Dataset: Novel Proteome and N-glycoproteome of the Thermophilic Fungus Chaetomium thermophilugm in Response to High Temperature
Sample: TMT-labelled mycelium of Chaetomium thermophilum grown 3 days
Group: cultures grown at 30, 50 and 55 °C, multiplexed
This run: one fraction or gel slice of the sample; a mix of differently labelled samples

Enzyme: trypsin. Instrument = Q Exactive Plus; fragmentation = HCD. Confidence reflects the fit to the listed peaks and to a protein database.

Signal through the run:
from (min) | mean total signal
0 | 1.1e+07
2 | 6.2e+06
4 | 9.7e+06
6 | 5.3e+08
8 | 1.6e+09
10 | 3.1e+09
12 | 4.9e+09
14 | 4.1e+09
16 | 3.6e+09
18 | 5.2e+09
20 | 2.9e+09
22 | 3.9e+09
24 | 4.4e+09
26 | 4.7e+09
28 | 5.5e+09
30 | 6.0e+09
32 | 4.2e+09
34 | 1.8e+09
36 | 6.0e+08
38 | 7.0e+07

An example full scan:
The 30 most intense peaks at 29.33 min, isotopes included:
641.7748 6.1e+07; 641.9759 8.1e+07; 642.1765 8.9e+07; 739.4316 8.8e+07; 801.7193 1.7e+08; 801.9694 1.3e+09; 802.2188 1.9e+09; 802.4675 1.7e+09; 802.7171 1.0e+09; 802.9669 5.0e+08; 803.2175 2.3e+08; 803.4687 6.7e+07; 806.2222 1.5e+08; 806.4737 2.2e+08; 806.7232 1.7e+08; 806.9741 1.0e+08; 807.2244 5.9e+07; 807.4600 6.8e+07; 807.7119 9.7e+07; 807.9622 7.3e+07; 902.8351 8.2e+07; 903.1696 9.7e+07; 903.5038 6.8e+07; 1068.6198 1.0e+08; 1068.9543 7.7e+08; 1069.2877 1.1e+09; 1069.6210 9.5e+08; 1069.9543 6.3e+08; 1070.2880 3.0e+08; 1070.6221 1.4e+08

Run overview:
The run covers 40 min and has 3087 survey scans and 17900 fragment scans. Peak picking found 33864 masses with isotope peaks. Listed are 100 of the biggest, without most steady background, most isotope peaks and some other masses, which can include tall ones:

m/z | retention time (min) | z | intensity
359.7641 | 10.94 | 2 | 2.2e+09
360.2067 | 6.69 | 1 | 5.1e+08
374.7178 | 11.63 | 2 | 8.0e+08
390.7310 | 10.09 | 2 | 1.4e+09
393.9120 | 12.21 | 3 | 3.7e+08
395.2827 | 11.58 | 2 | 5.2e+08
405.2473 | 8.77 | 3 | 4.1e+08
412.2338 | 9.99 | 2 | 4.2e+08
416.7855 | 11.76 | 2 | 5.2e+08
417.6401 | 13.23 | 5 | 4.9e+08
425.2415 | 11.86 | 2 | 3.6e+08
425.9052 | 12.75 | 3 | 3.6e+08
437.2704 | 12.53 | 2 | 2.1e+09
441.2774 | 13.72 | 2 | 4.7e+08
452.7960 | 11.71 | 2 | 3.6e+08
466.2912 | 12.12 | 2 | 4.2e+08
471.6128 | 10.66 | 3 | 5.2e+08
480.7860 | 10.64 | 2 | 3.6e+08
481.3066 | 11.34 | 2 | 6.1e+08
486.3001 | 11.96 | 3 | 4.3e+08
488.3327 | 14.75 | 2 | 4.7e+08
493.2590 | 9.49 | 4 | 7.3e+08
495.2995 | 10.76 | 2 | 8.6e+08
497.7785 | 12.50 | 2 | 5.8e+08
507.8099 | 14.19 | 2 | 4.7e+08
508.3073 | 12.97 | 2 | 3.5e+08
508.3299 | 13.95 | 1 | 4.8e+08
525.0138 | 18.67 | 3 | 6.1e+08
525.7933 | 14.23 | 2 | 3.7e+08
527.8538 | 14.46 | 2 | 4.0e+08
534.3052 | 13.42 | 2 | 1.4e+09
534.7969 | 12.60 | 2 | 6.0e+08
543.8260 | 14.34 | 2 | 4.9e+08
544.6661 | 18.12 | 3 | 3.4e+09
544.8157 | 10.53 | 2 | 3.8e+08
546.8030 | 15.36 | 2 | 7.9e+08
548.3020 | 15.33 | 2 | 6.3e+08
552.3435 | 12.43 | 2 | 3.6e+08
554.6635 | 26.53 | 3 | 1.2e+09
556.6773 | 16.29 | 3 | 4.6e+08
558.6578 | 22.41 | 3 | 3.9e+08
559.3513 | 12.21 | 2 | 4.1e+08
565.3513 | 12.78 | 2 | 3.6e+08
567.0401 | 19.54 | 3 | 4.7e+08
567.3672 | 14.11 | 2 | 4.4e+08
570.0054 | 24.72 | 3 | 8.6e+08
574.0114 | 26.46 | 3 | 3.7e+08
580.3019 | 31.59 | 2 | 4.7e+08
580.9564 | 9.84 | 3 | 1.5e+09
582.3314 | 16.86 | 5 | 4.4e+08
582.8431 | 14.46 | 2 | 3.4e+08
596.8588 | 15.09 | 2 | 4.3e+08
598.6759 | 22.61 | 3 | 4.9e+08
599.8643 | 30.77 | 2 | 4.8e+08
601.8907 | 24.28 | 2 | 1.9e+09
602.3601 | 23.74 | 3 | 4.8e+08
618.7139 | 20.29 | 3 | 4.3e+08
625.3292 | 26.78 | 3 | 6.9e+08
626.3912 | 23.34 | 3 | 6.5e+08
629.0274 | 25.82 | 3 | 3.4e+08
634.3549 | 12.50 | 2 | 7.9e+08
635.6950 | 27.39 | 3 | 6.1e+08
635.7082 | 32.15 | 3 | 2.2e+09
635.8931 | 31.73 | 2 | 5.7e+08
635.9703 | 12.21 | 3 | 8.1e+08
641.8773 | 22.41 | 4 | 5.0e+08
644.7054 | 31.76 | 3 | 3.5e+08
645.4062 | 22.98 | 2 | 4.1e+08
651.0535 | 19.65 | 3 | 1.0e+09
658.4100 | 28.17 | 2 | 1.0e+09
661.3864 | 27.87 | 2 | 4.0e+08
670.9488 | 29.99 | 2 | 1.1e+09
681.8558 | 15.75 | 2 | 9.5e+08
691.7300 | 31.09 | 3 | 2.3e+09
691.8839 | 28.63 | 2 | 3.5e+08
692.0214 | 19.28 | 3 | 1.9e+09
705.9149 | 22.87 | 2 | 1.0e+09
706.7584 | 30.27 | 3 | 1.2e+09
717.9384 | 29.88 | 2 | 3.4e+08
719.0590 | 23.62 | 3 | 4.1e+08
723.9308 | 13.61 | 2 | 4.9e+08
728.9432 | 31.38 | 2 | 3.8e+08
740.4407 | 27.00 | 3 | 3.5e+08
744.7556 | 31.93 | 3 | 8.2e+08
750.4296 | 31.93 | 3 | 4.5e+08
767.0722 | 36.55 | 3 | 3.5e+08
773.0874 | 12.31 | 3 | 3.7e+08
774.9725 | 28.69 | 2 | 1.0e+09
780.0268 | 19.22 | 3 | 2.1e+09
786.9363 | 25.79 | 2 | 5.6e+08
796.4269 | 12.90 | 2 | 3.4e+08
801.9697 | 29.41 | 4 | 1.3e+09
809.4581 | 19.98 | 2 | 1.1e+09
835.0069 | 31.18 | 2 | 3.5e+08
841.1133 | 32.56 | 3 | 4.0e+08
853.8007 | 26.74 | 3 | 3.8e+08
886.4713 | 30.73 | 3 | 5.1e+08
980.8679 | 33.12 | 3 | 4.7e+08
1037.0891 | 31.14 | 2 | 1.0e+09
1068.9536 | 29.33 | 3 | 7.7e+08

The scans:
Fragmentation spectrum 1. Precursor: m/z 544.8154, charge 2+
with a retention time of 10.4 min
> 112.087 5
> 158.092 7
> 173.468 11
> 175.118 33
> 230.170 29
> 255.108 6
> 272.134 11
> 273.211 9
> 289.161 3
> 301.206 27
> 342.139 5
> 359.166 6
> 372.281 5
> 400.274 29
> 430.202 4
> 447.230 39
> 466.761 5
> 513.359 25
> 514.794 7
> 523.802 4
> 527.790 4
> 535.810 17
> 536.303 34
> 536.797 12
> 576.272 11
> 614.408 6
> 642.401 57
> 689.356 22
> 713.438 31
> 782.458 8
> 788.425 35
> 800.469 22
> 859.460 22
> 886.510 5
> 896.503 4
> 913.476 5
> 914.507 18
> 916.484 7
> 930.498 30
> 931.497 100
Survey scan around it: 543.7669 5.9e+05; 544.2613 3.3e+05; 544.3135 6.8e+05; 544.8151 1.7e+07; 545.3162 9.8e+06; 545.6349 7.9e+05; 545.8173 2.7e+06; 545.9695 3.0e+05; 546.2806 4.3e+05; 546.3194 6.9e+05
Matched peaks:
175.12,y1 +R
289.16,y2 +N
447.23,y4 +AS
576.27,y5 +E
689.36,y6 +I
788.43,y7 +V
301.21,b1 +[+229.1629]-A
400.27,b2 +V
513.36,b3 +I
642.40,b4 +E
713.44,b5 +A
800.47,b6 +S
914.51,b7 +N
158.09,y1-NH3
272.13,y2-NH3
359.17,y3-NH3
430.20,y4-NH3
782.46,b6-H2O
896.50,b7-H2O
273.21,a1
372.28,a2
614.41,a4
535.81,p-H2O^2
536.30,p-NH3^2
112.09,imm R-NH3
230.17,intact tag
Proposed peptide: [+229.1629]-AVIEASNR
How sure: almost certain
Close rivals: n/a

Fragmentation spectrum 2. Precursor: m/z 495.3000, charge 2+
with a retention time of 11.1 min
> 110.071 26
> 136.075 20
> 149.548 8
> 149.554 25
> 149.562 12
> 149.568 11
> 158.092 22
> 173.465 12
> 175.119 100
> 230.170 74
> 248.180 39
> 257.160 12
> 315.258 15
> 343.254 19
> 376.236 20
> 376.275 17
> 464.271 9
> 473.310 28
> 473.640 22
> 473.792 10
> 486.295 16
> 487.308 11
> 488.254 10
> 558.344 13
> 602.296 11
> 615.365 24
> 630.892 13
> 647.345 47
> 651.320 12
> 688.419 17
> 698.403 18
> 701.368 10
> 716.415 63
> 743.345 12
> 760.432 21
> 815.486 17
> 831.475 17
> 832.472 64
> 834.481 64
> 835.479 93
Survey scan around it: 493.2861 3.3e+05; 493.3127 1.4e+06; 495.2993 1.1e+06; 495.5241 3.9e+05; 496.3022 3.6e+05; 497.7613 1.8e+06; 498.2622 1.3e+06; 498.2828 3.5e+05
Matched peaks:
175.12,y1 +R
647.35,y7
343.25,b1 +[+229.1629]-I
487.31,b3 +GS
558.34,b4 +A
615.37,b5 +G
716.42,b6 +T
815.49,b7 +V
158.09,y1-NH3
257.16,y2-NH3
698.40,b6-H2O
315.26,a1
688.42,a6
486.30,p-H2O^2
230.17,intact tag
Proposed peptide: [+229.1629]-IGSAGTVR
How sure: almost certain
Close rivals: n/a

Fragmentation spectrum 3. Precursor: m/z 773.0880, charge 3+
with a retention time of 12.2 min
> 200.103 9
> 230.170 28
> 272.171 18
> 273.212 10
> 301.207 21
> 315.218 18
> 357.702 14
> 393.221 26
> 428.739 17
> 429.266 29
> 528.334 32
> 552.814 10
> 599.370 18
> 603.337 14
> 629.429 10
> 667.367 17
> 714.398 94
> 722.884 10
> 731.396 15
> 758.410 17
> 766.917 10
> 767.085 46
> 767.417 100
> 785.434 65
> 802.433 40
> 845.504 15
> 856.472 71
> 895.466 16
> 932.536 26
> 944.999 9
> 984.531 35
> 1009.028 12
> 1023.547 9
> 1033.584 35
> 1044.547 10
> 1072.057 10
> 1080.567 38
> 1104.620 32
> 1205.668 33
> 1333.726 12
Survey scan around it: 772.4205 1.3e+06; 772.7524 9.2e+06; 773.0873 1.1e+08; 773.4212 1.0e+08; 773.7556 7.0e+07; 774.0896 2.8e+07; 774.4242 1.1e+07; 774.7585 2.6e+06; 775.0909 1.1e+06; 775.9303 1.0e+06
Matched peaks:
272.17,y2 +PR
629.43,y3 +K[+229.1629]
315.22,y3^2
845.50,y5 +SE
932.54,y6 +S
1033.58,y7 +T
1104.62,y8 +A
552.81,y8^2
1205.67,y9 +T
603.34,y9^2
1333.73,y10 +Q
667.37,y10^2
731.40,y11^2 +Q
766.92,y12^2 +A
802.43,y13^2 +A
895.47,y15^2 +AD
945.00,y16^2 +V
1009.03,y17^2 +Q
301.21,b1 +[+229.1629]-A
429.27,b2 +Q
528.33,b3 +V
599.37,b4 +A
714.40,b5 +D
785.43,b6 +A
856.47,b7 +A
984.53,b8 +Q
1023.55,b16^2
722.88,y11-NH3^2
273.21,a1
767.09,p-H2O^3
767.42,p-NH3^3
200.10,int AQ
230.17,intact tag
Proposed peptide: [+229.1629]-AQVADAAQQTATSSEK[+229.1629]PR
How sure: almost certain
Close rivals: n/a

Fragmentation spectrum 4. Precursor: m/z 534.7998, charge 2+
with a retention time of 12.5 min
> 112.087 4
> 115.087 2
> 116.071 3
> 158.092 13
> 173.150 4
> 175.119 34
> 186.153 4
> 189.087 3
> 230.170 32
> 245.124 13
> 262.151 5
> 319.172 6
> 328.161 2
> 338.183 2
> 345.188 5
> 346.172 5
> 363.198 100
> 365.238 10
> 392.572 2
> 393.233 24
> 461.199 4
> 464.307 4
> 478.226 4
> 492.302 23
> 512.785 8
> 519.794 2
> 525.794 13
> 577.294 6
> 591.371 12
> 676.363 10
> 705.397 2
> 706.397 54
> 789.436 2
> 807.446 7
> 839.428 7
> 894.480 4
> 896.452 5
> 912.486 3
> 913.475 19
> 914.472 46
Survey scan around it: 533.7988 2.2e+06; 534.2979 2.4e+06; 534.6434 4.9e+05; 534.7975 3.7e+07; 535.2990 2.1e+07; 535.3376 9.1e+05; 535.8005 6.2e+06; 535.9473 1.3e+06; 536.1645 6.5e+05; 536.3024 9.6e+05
Matched peaks:
175.12,y1 +R
262.15,y2 +S
363.20,y3 +T
478.23,y4 +D
577.29,y5 +V
676.36,y6 +V
393.23,b1 +[+229.1629]-Y
492.30,b2 +V
591.37,b3 +V
706.40,b4 +D
807.45,b5 +T
894.48,b6 +S
158.09,y1-NH3
245.12,y2-NH3
345.19,y3-H2O
346.17,y3-NH3
461.20,y4-NH3
789.44,b5-H2O
365.24,a1
464.31,a2
525.79,p-H2O^2
189.09,int TS
112.09,imm R-NH3
230.17,intact tag
Proposed peptide: [+229.1629]-YVVDTSR
How sure: highly likely
Close rivals: n/a

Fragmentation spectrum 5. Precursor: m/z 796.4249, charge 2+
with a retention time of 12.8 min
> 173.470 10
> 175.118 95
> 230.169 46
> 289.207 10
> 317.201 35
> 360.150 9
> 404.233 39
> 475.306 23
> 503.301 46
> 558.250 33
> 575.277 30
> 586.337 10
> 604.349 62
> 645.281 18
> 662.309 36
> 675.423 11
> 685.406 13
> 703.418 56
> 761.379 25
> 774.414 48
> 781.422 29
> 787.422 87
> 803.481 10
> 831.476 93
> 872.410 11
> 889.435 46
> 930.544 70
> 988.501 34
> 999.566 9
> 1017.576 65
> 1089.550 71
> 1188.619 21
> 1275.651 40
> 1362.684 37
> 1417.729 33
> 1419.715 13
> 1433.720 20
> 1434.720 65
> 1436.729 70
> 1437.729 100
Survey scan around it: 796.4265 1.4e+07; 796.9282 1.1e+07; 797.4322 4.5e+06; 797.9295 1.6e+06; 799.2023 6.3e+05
Matched peaks:
175.12,y1 +R
575.28,y5
662.31,y6 +S
761.38,y7 +V
889.44,y8 +Q
988.50,y9 +V
1089.55,y10 +T
1188.62,y11 +V
1275.65,y12 +S
317.20,b1 +[+229.1629]-S
404.23,b2 +S
503.30,b3 +V
604.35,b4 +T
703.42,b5 +V
831.48,b6 +Q
930.54,b7 +V
1017.58,b8 +S
1417.73,b12
360.15,y3-NH3
558.25,y5-NH3
645.28,y6-NH3
872.41,y8-NH3
586.34,b4-H2O
685.41,b5-H2O
999.57,b8-H2O
289.21,a1
475.31,a3
675.42,a5
803.48,a6
787.42,p-H2O^2
230.17,intact tag
Proposed peptide: [+229.1629]-SSVTVQVSPTSDR
How sure: almost certain
Close rivals: n/a

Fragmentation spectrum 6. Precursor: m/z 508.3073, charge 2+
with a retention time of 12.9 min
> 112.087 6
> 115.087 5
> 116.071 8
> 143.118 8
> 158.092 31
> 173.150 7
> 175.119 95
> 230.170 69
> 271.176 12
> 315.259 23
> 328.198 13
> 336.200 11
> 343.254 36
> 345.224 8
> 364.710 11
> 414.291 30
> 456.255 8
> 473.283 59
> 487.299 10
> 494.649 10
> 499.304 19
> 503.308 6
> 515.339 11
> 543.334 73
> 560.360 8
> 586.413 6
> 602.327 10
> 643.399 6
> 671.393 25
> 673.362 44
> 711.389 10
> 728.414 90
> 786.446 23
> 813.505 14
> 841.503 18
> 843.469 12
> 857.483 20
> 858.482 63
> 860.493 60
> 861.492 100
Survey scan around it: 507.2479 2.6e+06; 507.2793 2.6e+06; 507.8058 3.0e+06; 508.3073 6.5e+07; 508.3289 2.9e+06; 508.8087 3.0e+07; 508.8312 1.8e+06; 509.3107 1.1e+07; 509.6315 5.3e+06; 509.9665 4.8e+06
Matched peaks:
175.12,y1 +R
345.22,y3 +GI
473.28,y4 +Q
602.33,y5 +E
673.36,y6 +A
343.25,b1 +[+229.1629]-L
414.29,b2 +A
543.33,b3 +E
671.39,b4 +Q
728.41,b5 +G
841.50,b6 +I
158.09,y1-NH3
271.18,y2-NH3
328.20,y3-NH3
456.26,y4-NH3
711.39,b5-NH3
315.26,a1
515.34,a3
643.40,a4
813.51,a6
499.30,p-H2O^2
112.09,imm R-NH3
230.17,intact tag
Proposed peptide: [+229.1629]-LAEQGIR
How sure: almost certain
Close rivals: n/a

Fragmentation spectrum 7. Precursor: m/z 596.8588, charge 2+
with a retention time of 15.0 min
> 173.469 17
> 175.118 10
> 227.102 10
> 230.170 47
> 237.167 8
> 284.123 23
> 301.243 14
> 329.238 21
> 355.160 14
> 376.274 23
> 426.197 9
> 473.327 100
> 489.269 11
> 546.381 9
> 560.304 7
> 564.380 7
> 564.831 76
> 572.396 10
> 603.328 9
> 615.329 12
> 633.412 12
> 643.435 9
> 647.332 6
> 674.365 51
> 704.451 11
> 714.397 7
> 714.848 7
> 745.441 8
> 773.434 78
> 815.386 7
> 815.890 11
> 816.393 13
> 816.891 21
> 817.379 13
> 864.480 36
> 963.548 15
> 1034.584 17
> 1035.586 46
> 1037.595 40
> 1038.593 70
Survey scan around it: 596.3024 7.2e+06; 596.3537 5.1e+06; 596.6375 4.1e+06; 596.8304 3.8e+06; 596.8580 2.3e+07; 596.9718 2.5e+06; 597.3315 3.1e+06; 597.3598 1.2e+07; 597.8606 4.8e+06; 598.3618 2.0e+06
Matched peaks:
376.27,y1 +K[+229.1629]
546.38,y3 +GL
633.41,y4 +S
704.45,y5 +A
864.48,y6 +C[+57.0215]
329.24,b1 +[+229.1629]-V
489.27,b2 +C[+57.0215]
560.30,b3 +A
647.33,b4 +S
301.24,a1
230.17,intact tag
Proposed peptide: [+229.1629]-VC[+57.0215]ASGLK[+229.1629]
How sure: almost certain
Close rivals: n/a

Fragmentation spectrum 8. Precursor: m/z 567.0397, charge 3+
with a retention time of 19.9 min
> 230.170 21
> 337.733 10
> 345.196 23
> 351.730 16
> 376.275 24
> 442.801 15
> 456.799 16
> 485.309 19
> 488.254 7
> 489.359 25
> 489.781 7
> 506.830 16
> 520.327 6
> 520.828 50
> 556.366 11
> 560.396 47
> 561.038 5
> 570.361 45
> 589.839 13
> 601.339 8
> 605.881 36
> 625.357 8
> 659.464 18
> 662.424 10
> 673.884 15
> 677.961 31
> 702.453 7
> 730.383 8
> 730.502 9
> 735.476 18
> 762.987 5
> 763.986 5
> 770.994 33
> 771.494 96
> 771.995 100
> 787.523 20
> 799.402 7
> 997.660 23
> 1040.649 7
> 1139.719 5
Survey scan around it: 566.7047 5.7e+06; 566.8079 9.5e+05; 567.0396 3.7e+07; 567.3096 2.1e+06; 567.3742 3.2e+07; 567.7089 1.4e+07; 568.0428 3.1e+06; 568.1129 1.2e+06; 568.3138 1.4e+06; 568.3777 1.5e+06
Matched peaks:
376.28,y1 +K[+229.1629]
489.36,y2 +L
560.40,y3 +A
659.46,y4 +V
730.50,y5 +A
787.52,y6 +G
997.66,y8 +PL
677.96,y9^2 +K[+229.1629]
345.20,b1 +[+229.1629]-D
702.45,b2 +K[+229.1629]
351.73,b2^2
456.80,b4^2 +PL
485.31,b5^2 +G
1040.65,b6 +A
520.83,b6^2
1139.72,b7 +V
570.36,b7^2
605.88,b8^2 +A
662.42,b9^2 +L
561.04,p-H2O^3
230.17,intact tag
Proposed peptide: [+229.1629]-DK[+229.1629]PLGAVALK[+229.1629]
How sure: almost certain
Close rivals: n/a

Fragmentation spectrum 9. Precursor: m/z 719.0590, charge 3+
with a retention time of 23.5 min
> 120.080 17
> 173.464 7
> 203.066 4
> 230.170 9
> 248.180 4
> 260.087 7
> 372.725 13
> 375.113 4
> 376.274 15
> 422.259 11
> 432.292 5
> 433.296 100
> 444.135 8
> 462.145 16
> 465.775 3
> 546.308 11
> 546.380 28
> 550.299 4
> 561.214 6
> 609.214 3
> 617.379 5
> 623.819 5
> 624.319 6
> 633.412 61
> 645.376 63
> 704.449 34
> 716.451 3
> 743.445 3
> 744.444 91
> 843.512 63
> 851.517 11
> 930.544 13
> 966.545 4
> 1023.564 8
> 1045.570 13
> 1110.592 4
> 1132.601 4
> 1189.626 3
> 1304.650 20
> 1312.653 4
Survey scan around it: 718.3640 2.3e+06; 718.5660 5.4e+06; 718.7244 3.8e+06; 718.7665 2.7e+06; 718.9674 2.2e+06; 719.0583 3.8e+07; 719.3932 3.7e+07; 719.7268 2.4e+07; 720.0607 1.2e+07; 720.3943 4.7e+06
Matched peaks:
376.27,y1 +K[+229.1629]
433.30,y2 +G
546.38,y3 +I
633.41,y4 +S
704.45,y5 +A
851.52,y6 +F
966.55,y7 +D
1023.56,y8 +G
1110.59,y9 +S
1312.65,y11 +SD
546.31,b4
645.38,b5 +V
744.44,b6 +V
843.51,b7 +V
930.54,b8 +S
1045.57,b9 +D
1132.60,b10 +S
1189.63,b11 +G
1304.65,b12 +D
617.38,a5
716.45,a6
203.07,int SD
260.09,int DSG
375.11,int DSGD
120.08,imm F
230.17,intact tag
Proposed peptide: [+229.1629]-ASGTVVVSDSGDFASIGK[+229.1629]
How sure: almost certain
Close rivals: n/a

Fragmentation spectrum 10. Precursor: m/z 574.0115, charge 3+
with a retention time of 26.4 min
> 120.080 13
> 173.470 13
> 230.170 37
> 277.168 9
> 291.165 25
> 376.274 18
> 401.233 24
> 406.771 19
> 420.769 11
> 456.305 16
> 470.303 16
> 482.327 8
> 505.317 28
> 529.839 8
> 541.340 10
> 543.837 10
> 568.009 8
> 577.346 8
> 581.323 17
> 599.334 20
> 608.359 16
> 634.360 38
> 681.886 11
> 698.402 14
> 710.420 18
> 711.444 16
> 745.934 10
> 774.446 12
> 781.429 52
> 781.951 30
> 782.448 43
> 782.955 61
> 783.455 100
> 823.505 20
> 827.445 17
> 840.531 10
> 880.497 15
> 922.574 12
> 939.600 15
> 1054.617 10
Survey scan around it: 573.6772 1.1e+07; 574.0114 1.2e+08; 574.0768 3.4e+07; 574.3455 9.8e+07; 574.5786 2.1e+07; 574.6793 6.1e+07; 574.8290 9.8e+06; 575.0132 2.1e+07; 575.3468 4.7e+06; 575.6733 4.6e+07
Matched peaks:
376.27,y1 +K[+229.1629]
505.32,y2 +E
634.36,y3 +E
781.43,y4 +F
880.50,y5 +V
840.53,b5
420.77,b5^2
939.60,b6 +V
470.30,b6^2
543.84,b7^2 +F
608.36,b8^2 +E
482.33,b2-NH3
710.42,b4-NH3
823.51,b5-NH3
922.57,b6-NH3
568.01,p-H2O^3
120.08,imm F
230.17,intact tag
Proposed peptide: [+229.1629]-LRPMLVFEEK[+229.1629]
How sure: almost certain
Close rivals: n/a

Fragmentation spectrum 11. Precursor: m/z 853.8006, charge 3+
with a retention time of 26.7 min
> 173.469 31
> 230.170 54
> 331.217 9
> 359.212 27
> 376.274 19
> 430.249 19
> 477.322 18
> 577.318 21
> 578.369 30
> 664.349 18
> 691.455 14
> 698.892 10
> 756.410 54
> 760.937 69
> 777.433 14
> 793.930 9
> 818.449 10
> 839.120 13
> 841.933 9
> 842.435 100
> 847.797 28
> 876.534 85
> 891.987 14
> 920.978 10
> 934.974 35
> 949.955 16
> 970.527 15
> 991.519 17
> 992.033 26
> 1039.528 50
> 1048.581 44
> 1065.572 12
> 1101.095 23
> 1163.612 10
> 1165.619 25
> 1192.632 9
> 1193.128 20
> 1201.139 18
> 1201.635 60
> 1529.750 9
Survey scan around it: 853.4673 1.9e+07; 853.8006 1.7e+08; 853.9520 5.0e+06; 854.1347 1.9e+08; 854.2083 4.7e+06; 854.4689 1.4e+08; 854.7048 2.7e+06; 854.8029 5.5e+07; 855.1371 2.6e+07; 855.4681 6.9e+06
Matched peaks:
376.27,y1 +K[+229.1629]
477.32,y2 +T
578.37,y3 +T
691.46,y4 +I
876.53,y6 +GQ
1048.58,y8 +GD
1163.61,y9 +D
760.94,y10^2 +K[+229.1629]
818.45,y11^2 +D
891.99,y12^2 +F
992.03,y14^2 +SL
1065.57,y15^2 +F
1101.10,y16^2 +A
359.21,b1 +[+229.1629]-E
430.25,b2 +A
577.32,b3 +F
664.35,b4 +S
777.43,b5 +L
1039.53,b7 +FD
698.89,b8^2 +K[+229.1629]
756.41,b9^2 +D
842.44,b11^2 +GD
934.97,b13^2 +GQ
991.52,b14^2 +I
331.22,a1
847.80,p-H2O^3
230.17,intact tag
Proposed peptide: [+229.1629]-EAFSLFDK[+229.1629]DGDGQITTK[+229.1629]
How sure: almost certain
Close rivals: n/a

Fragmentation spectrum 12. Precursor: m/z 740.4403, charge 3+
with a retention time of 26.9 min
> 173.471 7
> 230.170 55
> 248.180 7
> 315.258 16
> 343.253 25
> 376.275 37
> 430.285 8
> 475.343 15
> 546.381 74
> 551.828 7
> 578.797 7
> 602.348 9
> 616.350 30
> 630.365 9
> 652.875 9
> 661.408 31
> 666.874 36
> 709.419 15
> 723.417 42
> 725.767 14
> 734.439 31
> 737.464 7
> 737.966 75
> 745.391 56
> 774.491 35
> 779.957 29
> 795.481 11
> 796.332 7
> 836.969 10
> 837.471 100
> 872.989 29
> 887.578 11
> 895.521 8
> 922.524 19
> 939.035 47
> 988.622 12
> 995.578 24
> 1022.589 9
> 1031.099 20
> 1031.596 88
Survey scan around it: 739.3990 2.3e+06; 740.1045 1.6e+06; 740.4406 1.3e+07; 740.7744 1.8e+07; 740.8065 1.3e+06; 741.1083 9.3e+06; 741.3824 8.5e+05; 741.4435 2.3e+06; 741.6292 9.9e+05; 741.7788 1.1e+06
Matched peaks:
376.28,y1 +K[+229.1629]
475.34,y2 +V
546.38,y3 +A
661.41,y4 +D
774.49,y5 +L
887.58,y6 +I
988.62,y7 +T
737.97,y9^2 +K[+229.1629]E
795.48,y10^2 +D
895.52,y12^2 +AE
939.04,y13^2 +S
343.25,b1 +[+229.1629]-I
430.29,b2 +S
630.37,b4 +AE
745.39,b5 +D
551.83,b6^2 +K[+229.1629]
616.35,b7^2 +E
666.87,b8^2 +T
723.42,b9^2 +I
779.96,b10^2 +L
837.47,b11^2 +D
872.99,b12^2 +A
922.52,b13^2 +V
315.26,a1
734.44,p-H2O^3
230.17,intact tag
Proposed peptide: [+229.1629]-ISAEDK[+229.1629]ETILDAVK[+229.1629]
How sure: almost certain
Close rivals: n/a

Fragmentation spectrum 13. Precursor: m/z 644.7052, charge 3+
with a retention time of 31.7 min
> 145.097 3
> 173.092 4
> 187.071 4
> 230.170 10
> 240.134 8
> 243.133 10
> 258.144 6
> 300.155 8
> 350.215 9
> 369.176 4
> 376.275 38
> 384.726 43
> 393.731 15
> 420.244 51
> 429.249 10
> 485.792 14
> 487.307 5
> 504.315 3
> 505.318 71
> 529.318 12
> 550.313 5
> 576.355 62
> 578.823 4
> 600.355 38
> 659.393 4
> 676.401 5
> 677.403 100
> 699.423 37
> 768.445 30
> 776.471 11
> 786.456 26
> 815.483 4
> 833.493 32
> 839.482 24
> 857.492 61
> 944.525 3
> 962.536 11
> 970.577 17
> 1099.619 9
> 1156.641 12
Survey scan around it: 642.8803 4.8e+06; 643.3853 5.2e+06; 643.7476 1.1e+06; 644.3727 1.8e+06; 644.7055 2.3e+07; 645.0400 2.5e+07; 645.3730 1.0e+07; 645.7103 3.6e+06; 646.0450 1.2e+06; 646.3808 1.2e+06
Matched peaks:
376.28,y1 +K[+229.1629]
505.32,y2 +E
576.36,y3 +A
677.40,y4 +T
776.47,y5 +V
833.49,y6 +G
962.54,y7 +E
529.32,b3 +[+229.1629]-VAE
600.36,b4 +A
699.42,b5 +V
786.46,b6 +S
857.49,b7 +A
970.58,b8 +L
1099.62,b9 +E
1156.64,b10 +G
487.31,y2-H2O
659.39,y4-H2O
815.48,y6-H2O
944.53,y7-H2O
768.45,b6-H2O
839.48,b7-H2O
145.10,int TA-CO
173.09,int TA
187.07,int EG
240.13,int AVS-H2O
243.13,int LE
258.14,int AVS
300.16,int EAV
230.17,intact tag
Proposed peptide: [+229.1629]-VAEAVSALEGVTAEK[+229.1629]
How sure: almost certain
Close rivals: n/a

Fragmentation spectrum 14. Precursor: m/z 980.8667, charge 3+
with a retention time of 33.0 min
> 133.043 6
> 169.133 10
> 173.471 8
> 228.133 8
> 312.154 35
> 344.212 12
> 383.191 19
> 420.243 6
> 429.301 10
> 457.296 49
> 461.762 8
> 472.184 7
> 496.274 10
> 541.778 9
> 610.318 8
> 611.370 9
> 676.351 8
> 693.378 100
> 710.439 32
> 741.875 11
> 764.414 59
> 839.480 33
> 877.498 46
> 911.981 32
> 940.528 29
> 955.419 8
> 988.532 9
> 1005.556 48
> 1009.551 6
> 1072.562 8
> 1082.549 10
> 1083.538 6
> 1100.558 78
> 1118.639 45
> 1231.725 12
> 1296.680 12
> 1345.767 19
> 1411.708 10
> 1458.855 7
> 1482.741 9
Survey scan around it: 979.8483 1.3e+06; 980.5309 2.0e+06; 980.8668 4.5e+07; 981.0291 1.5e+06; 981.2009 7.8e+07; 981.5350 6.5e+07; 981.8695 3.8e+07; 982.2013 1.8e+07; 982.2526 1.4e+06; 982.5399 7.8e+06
Matched peaks:
693.38,y7
764.41,y8 +A
877.50,y9 +L
1005.56,y10 +Q
1118.64,y11 +L
1231.73,y12 +L
1345.77,y13 +N
1458.86,y14 +L
344.21,b1 +[+229.1629]-N
457.30,b2 +I
611.37,b4 +PG
710.44,b5 +V
839.48,b6 +E
940.53,b7 +T
1100.56,b8 +C[+57.0215]
1296.68,b10 +PV
1411.71,b11 +D
1482.74,b12 +A
676.35,y7-NH3
988.53,y10-NH3
1082.55,b8-H2O
1083.54,b8-NH3
429.30,a2
1072.56,a8
228.13,int LN
312.15,int PVD
383.19,int PGVE
472.18,int C[+57.0215]PVD
496.27,int PVDAL
610.32,int PVDALN
133.04,imm C(cam)
Proposed peptide: [+229.1629]-NIPGVETC[+57.0215]PVDALNLLQLAPGGHLGR
How sure: almost certain
Close rivals: n/a

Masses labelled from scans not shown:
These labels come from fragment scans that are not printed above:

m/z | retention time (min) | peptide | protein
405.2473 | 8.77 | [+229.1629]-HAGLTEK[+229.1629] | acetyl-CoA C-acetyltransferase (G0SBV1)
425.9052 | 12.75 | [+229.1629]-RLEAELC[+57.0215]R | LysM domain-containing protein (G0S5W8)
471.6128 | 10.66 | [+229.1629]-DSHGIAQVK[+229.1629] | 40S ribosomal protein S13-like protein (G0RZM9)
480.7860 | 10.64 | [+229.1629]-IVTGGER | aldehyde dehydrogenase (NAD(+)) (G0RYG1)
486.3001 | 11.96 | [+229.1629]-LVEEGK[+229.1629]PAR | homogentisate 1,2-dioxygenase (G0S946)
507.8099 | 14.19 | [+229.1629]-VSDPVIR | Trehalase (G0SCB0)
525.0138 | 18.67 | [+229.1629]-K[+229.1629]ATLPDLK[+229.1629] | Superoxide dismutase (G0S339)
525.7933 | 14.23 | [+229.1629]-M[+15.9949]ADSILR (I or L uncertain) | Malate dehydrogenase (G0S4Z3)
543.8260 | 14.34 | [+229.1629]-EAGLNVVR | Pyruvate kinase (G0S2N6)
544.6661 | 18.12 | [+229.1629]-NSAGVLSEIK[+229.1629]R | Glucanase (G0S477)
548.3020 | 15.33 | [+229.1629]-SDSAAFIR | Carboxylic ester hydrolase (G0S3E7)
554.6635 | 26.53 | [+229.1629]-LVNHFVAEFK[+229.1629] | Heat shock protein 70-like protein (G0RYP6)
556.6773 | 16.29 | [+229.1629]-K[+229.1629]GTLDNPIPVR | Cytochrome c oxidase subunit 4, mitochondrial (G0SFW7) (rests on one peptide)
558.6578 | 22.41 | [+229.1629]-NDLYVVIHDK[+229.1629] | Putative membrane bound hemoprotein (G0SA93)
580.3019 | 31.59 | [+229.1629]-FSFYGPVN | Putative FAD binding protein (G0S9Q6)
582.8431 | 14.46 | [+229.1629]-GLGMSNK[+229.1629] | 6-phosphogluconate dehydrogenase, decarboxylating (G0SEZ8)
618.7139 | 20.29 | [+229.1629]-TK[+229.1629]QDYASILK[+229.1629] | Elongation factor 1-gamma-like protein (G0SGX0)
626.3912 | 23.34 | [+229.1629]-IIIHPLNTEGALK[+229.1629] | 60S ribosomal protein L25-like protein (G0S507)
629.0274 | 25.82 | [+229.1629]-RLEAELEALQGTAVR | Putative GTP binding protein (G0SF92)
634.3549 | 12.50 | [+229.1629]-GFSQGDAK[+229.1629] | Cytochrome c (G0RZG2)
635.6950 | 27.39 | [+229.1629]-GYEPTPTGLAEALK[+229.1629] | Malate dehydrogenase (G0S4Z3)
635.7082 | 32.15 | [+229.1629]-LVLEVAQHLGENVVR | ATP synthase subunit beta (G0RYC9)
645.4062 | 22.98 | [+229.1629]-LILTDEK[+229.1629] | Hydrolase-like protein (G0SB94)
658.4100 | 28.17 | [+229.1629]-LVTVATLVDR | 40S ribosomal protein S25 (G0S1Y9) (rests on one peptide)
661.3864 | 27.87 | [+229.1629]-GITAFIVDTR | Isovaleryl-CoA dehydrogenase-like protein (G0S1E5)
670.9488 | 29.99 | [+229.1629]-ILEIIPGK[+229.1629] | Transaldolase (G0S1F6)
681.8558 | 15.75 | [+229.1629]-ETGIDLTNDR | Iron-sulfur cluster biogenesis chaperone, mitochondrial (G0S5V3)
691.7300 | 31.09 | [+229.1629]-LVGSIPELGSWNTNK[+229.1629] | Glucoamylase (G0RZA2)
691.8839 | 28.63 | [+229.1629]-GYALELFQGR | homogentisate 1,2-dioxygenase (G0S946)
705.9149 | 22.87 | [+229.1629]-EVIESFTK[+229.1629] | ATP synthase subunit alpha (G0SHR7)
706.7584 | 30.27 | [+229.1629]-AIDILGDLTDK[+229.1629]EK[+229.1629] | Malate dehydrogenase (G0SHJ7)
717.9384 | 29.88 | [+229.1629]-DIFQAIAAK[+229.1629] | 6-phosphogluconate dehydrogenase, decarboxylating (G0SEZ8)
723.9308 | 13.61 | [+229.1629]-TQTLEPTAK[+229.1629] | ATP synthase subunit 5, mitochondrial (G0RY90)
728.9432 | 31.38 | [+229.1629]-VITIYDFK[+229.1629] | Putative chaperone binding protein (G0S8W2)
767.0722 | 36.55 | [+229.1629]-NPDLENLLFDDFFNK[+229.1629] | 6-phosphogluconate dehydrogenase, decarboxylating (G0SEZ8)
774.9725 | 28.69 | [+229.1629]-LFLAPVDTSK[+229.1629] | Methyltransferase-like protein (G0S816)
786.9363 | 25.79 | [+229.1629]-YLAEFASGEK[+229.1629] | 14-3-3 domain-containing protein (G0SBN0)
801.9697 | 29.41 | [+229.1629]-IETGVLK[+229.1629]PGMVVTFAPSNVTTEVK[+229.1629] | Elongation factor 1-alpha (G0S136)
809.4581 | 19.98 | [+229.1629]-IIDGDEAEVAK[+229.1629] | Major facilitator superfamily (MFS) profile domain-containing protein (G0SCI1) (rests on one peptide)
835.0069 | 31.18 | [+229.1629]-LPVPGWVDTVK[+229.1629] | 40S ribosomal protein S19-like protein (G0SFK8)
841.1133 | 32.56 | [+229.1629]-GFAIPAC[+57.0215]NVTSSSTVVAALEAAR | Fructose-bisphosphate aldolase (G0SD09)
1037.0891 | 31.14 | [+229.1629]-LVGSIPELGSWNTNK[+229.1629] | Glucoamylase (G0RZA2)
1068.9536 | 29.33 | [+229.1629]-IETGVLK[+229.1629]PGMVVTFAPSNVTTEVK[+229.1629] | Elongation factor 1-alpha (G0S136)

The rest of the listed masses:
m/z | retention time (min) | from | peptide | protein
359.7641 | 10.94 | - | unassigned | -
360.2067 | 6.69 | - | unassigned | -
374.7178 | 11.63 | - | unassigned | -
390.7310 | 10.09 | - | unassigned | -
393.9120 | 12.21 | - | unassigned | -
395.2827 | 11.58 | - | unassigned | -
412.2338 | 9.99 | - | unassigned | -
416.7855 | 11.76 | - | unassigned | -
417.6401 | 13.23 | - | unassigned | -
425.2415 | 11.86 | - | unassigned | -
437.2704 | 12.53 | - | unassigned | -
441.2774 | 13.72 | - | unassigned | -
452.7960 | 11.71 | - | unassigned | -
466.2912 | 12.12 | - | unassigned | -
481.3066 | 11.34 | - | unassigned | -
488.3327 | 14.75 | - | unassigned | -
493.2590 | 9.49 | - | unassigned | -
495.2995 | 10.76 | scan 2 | [+229.1629]-IGSAGTVR | 40S ribosomal protein s5-like protein (G0S1Z0)
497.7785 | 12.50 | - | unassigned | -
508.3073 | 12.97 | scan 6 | [+229.1629]-LAEQGIR | Putative mitochondrial carrier protein (G0S028)
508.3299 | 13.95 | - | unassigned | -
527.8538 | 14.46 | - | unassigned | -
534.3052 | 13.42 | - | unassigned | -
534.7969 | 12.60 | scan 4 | [+229.1629]-YVVDTSR | alcohol dehydrogenase (G0RXX4)
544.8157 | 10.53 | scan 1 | [+229.1629]-AVIEASNR | Iron-sulfur cluster biogenesis chaperone, mitochondrial (G0S5V3)
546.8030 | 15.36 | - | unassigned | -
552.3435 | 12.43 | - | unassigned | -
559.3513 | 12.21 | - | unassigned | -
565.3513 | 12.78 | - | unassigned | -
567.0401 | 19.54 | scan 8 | [+229.1629]-DK[+229.1629]PLGAVALK[+229.1629] | malE
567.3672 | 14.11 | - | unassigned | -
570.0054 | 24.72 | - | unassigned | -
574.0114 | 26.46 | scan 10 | [+229.1629]-LRPMLVFEEK[+229.1629] | 4-aminobutyrate aminotransferase (G0S677)
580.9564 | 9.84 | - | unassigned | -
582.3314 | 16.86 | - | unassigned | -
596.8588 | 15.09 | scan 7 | [+229.1629]-VC[+57.0215]ASGLK[+229.1629] | acetyl-CoA C-acetyltransferase (G0SBV1)
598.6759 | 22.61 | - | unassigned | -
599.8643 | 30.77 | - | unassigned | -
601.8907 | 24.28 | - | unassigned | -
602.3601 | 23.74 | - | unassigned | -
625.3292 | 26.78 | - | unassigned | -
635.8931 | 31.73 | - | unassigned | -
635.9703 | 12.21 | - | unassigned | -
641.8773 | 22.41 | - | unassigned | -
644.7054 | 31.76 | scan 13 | [+229.1629]-VAEAVSALEGVTAEK[+229.1629] | Cytochrome b-c1 complex subunit 2, mitochondrial (G0RYM7)
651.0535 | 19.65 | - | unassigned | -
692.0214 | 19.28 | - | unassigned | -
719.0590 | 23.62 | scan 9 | [+229.1629]-ASGTVVVSDSGDFASIGK[+229.1629] | Transaldolase (G0S1F6)
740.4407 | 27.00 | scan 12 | [+229.1629]-ISAEDK[+229.1629]ETILDAVK[+229.1629] | Endoplasmic reticulum chaperone BiP (G0S916)
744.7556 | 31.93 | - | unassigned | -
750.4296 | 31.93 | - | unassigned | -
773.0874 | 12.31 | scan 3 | [+229.1629]-AQVADAAQQTATSSEK[+229.1629]PR | Succinate dehydrogenase [ubiquinone] iron-sulfur subunit, mitochondrial (G0SBU7)
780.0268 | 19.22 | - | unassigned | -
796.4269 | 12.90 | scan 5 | [+229.1629]-SSVTVQVSPTSDR | Aconitate hydratase, mitochondrial (G0SB45)
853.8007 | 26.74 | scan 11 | [+229.1629]-EAFSLFDK[+229.1629]DGDGQITTK[+229.1629] | Calmodulin (G0SGW8)
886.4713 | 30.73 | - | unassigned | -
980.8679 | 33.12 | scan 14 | [+229.1629]-NIPGVETC[+57.0215]PVDALNLLQLAPGGHLGR | 60S ribosomal protein L4-like protein (G0SFC3)

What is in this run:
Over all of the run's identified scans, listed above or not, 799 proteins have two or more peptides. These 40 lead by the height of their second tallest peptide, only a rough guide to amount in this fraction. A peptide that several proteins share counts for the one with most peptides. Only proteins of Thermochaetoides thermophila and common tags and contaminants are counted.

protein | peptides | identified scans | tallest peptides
Heat shock protein 70-like protein (CTHT_0007430, G0RYP6, Chaetomium thermophilum) | 10 | 35 | 1.9e+09 1.2e+09 3.1e+08
40S ribosomal protein S13-like protein (CTHT_0003530, G0RZM9, Chaetomium thermophilum) | 3 | 5 | 5.2e+08 5.2e+08 3.3e+06
ATP synthase subunit alpha (CTHT_0073120, G0SHR7, Chaetomium thermophilum) | 9 | 19 | 1.0e+09 4.8e+08 1.0e+08
Transaldolase (CTHT_0013420, G0S1F6, Chaetomium thermophilum) | 5 | 25 | 1.1e+09 4.1e+08 1.4e+07
acetyl-CoA C-acetyltransferase (CTHT_0054890, G0SBV1, Chaetomium thermophilum) | 7 | 12 | 4.3e+08 4.1e+08 1.1e+08
Iron-sulfur cluster biogenesis chaperone, mitochondrial (CTHT_0033740, G0S5V3, Chaetomium thermophilum) | 6 | 12 | 9.5e+08 3.8e+08 1.9e+08
Malate dehydrogenase (CTHT_0032190, G0S4Z3, Chaetomium thermophilum) | 3 | 8 | 6.1e+08 3.7e+08 3.9e+06
homogentisate 1,2-dioxygenase (CTHT_0044520, G0S946, Chaetomium thermophilum) | 6 | 12 | 4.3e+08 3.5e+08 1.7e+08
6-phosphogluconate dehydrogenase, decarboxylating (CTHT_0060270, G0SEZ8, Chaetomium thermophilum) | 11 | 24 | 3.5e+08 3.4e+08 3.4e+08
Elongation factor 1-alpha (CTHT_0012210, G0S136, Chaetomium thermophilum) | 12 | 41 | 1.3e+09 3.2e+08 2.6e+08
Glucoamylase (CTHT_0002240, G0RZA2, Chaetomium thermophilum) | 23 | 61 | 2.3e+09 3.1e+08 3.3e+07
ATP synthase subunit beta (CTHT_0006240, G0RYC9, Chaetomium thermophilum) | 9 | 29 | 2.2e+09 3.0e+08 2.5e+08
14-3-3 domain-containing protein (CTHT_0054160, G0SBN0, Chaetomium thermophilum) | 4 | 15 | 5.6e+08 3.0e+08 1.9e+08
Maltose/maltodextrin-binding periplasmic protein (malE, P0AEX9, Escherichia coli) | 6 | 17 | 4.7e+08 2.7e+08 6.2e+07
Methyltransferase-like protein (CTHT_0029030, G0S816, Chaetomium thermophilum) | 3 | 7 | 1.0e+09 2.5e+08 7.2e+06
Elongation factor 2 (CTHT_0033570, G0S5T7, Chaetomium thermophilum) | 15 | 27 | 2.8e+08 2.2e+08 1.2e+08
Glucanase (CTHT_0031000, G0S477, Chaetomium thermophilum) | 15 | 38 | 3.4e+09 2.1e+08 4.7e+07
Spermidine synthase-like protein (CTHT_0062570, G0SE62, Chaetomium thermophilum) | 3 | 16 | 5.2e+08 2.1e+08 7.8e+06
mitochondrial processing peptidase (CTHT_0055060, G0SBW8, Chaetomium thermophilum) | 9 | 18 | 3.1e+08 2.0e+08 1.8e+08
Pyruvate kinase (CTHT_0017880, G0S2N6, Chaetomium thermophilum) | 7 | 10 | 4.9e+08 2.0e+08 1.7e+08
fumarate hydratase (CTHT_0012530, G0S168, Chaetomium thermophilum) | 6 | 14 | 2.1e+08 1.7e+08 3.3e+07
ATP citrate synthase (CTHT_0015970, G0S248, Chaetomium thermophilum) | 3 | 8 | 2.3e+08 1.7e+08 1.2e+08
60S ribosomal protein l21-like protein (CTHT_0011760, G0S0Z3, Chaetomium thermophilum) | 4 | 5 | 2.0e+08 1.7e+08 1.9e+07
Elongation factor 1-gamma-like protein (CTHT_0067860, G0SGX0, Chaetomium thermophilum) | 3 | 11 | 4.3e+08 1.6e+08 3.4e+07
Hydrolase-like protein (CTHT_0049390, G0SB94, Chaetomium thermophilum) | 6 | 9 | 4.1e+08 1.6e+08 3.0e+07
Dihydrolipoamide dehydrogenase (CTHT_0048590, G0SB20, Chaetomium thermophilum) | 5 | 9 | 3.1e+08 1.6e+08 5.5e+06
Putative mitochondrial carrier protein (CTHT_0008520, G0S028, Chaetomium thermophilum) | 2 | 2 | 3.5e+08 1.6e+08
Indoleamine 2,3-dioxygenase-like protein (CTHT_0051700, G0SDG5, Chaetomium thermophilum) | 4 | 12 | 2.9e+08 1.5e+08 1.3e+08
40S ribosomal protein S19-like protein (CTHT_0071200, G0SFK8, Chaetomium thermophilum) | 2 | 10 | 3.5e+08 1.5e+08
Isochorismatase-like domain-containing protein (CTHT_0024050, G0S546, Chaetomium thermophilum) | 4 | 7 | 1.9e+08 1.5e+08 1.2e+07
ATP citrate synthase (CTHT_0015950, G0S246, Chaetomium thermophilum) | 4 | 8 | 2.6e+08 1.4e+08 7.4e+07
Endoplasmic reticulum chaperone BiP (CTHT_0044200, G0S916, Chaetomium thermophilum) | 6 | 10 | 3.5e+08 1.3e+08 8.3e+06
Aconitate hydratase, mitochondrial (CTHT_0048840, G0SB45, Chaetomium thermophilum) | 10 | 20 | 3.4e+08 1.2e+08 1.2e+08
Acetyl-CoA hydrolase (CTHT_0015140, G0S1X1, Chaetomium thermophilum) | 9 | 20 | 1.2e+08 1.2e+08 9.5e+07
Adenosylhomocysteinase (CTHT_0031560, G0S4M7, Chaetomium thermophilum) | 4 | 6 | 1.9e+08 1.2e+08 2.1e+07
Saccharopine dehydrogenase [NAD(+), L-lysine-forming] (CTHT_0060440, G0SF14, Chaetomium thermophilum) | 3 | 4 | 2.1e+08 1.2e+08 4.9e+07
Alcohol dehydrogenase-like protein (CTHT_0049370, G0SB93, Chaetomium thermophilum) | 3 | 4 | 1.3e+08 1.2e+08 1.6e+07
Copper transport protein (CTHT_0003850, G0RZR0, Chaetomium thermophilum) | 2 | 3 | 1.3e+08 1.2e+08
lytic cellulose monooxygenase (C4-dehydrogenating) (CTHT_0022130, G0S408, Chaetomium thermophilum) | 6 | 20 | 3.2e+08 1.1e+08 5.5e+07
40S ribosomal protein S4 (CTHT_0012920, G0S1A6, Chaetomium thermophilum) | 5 | 13 | 2.4e+08 1.1e+08 1.7e+07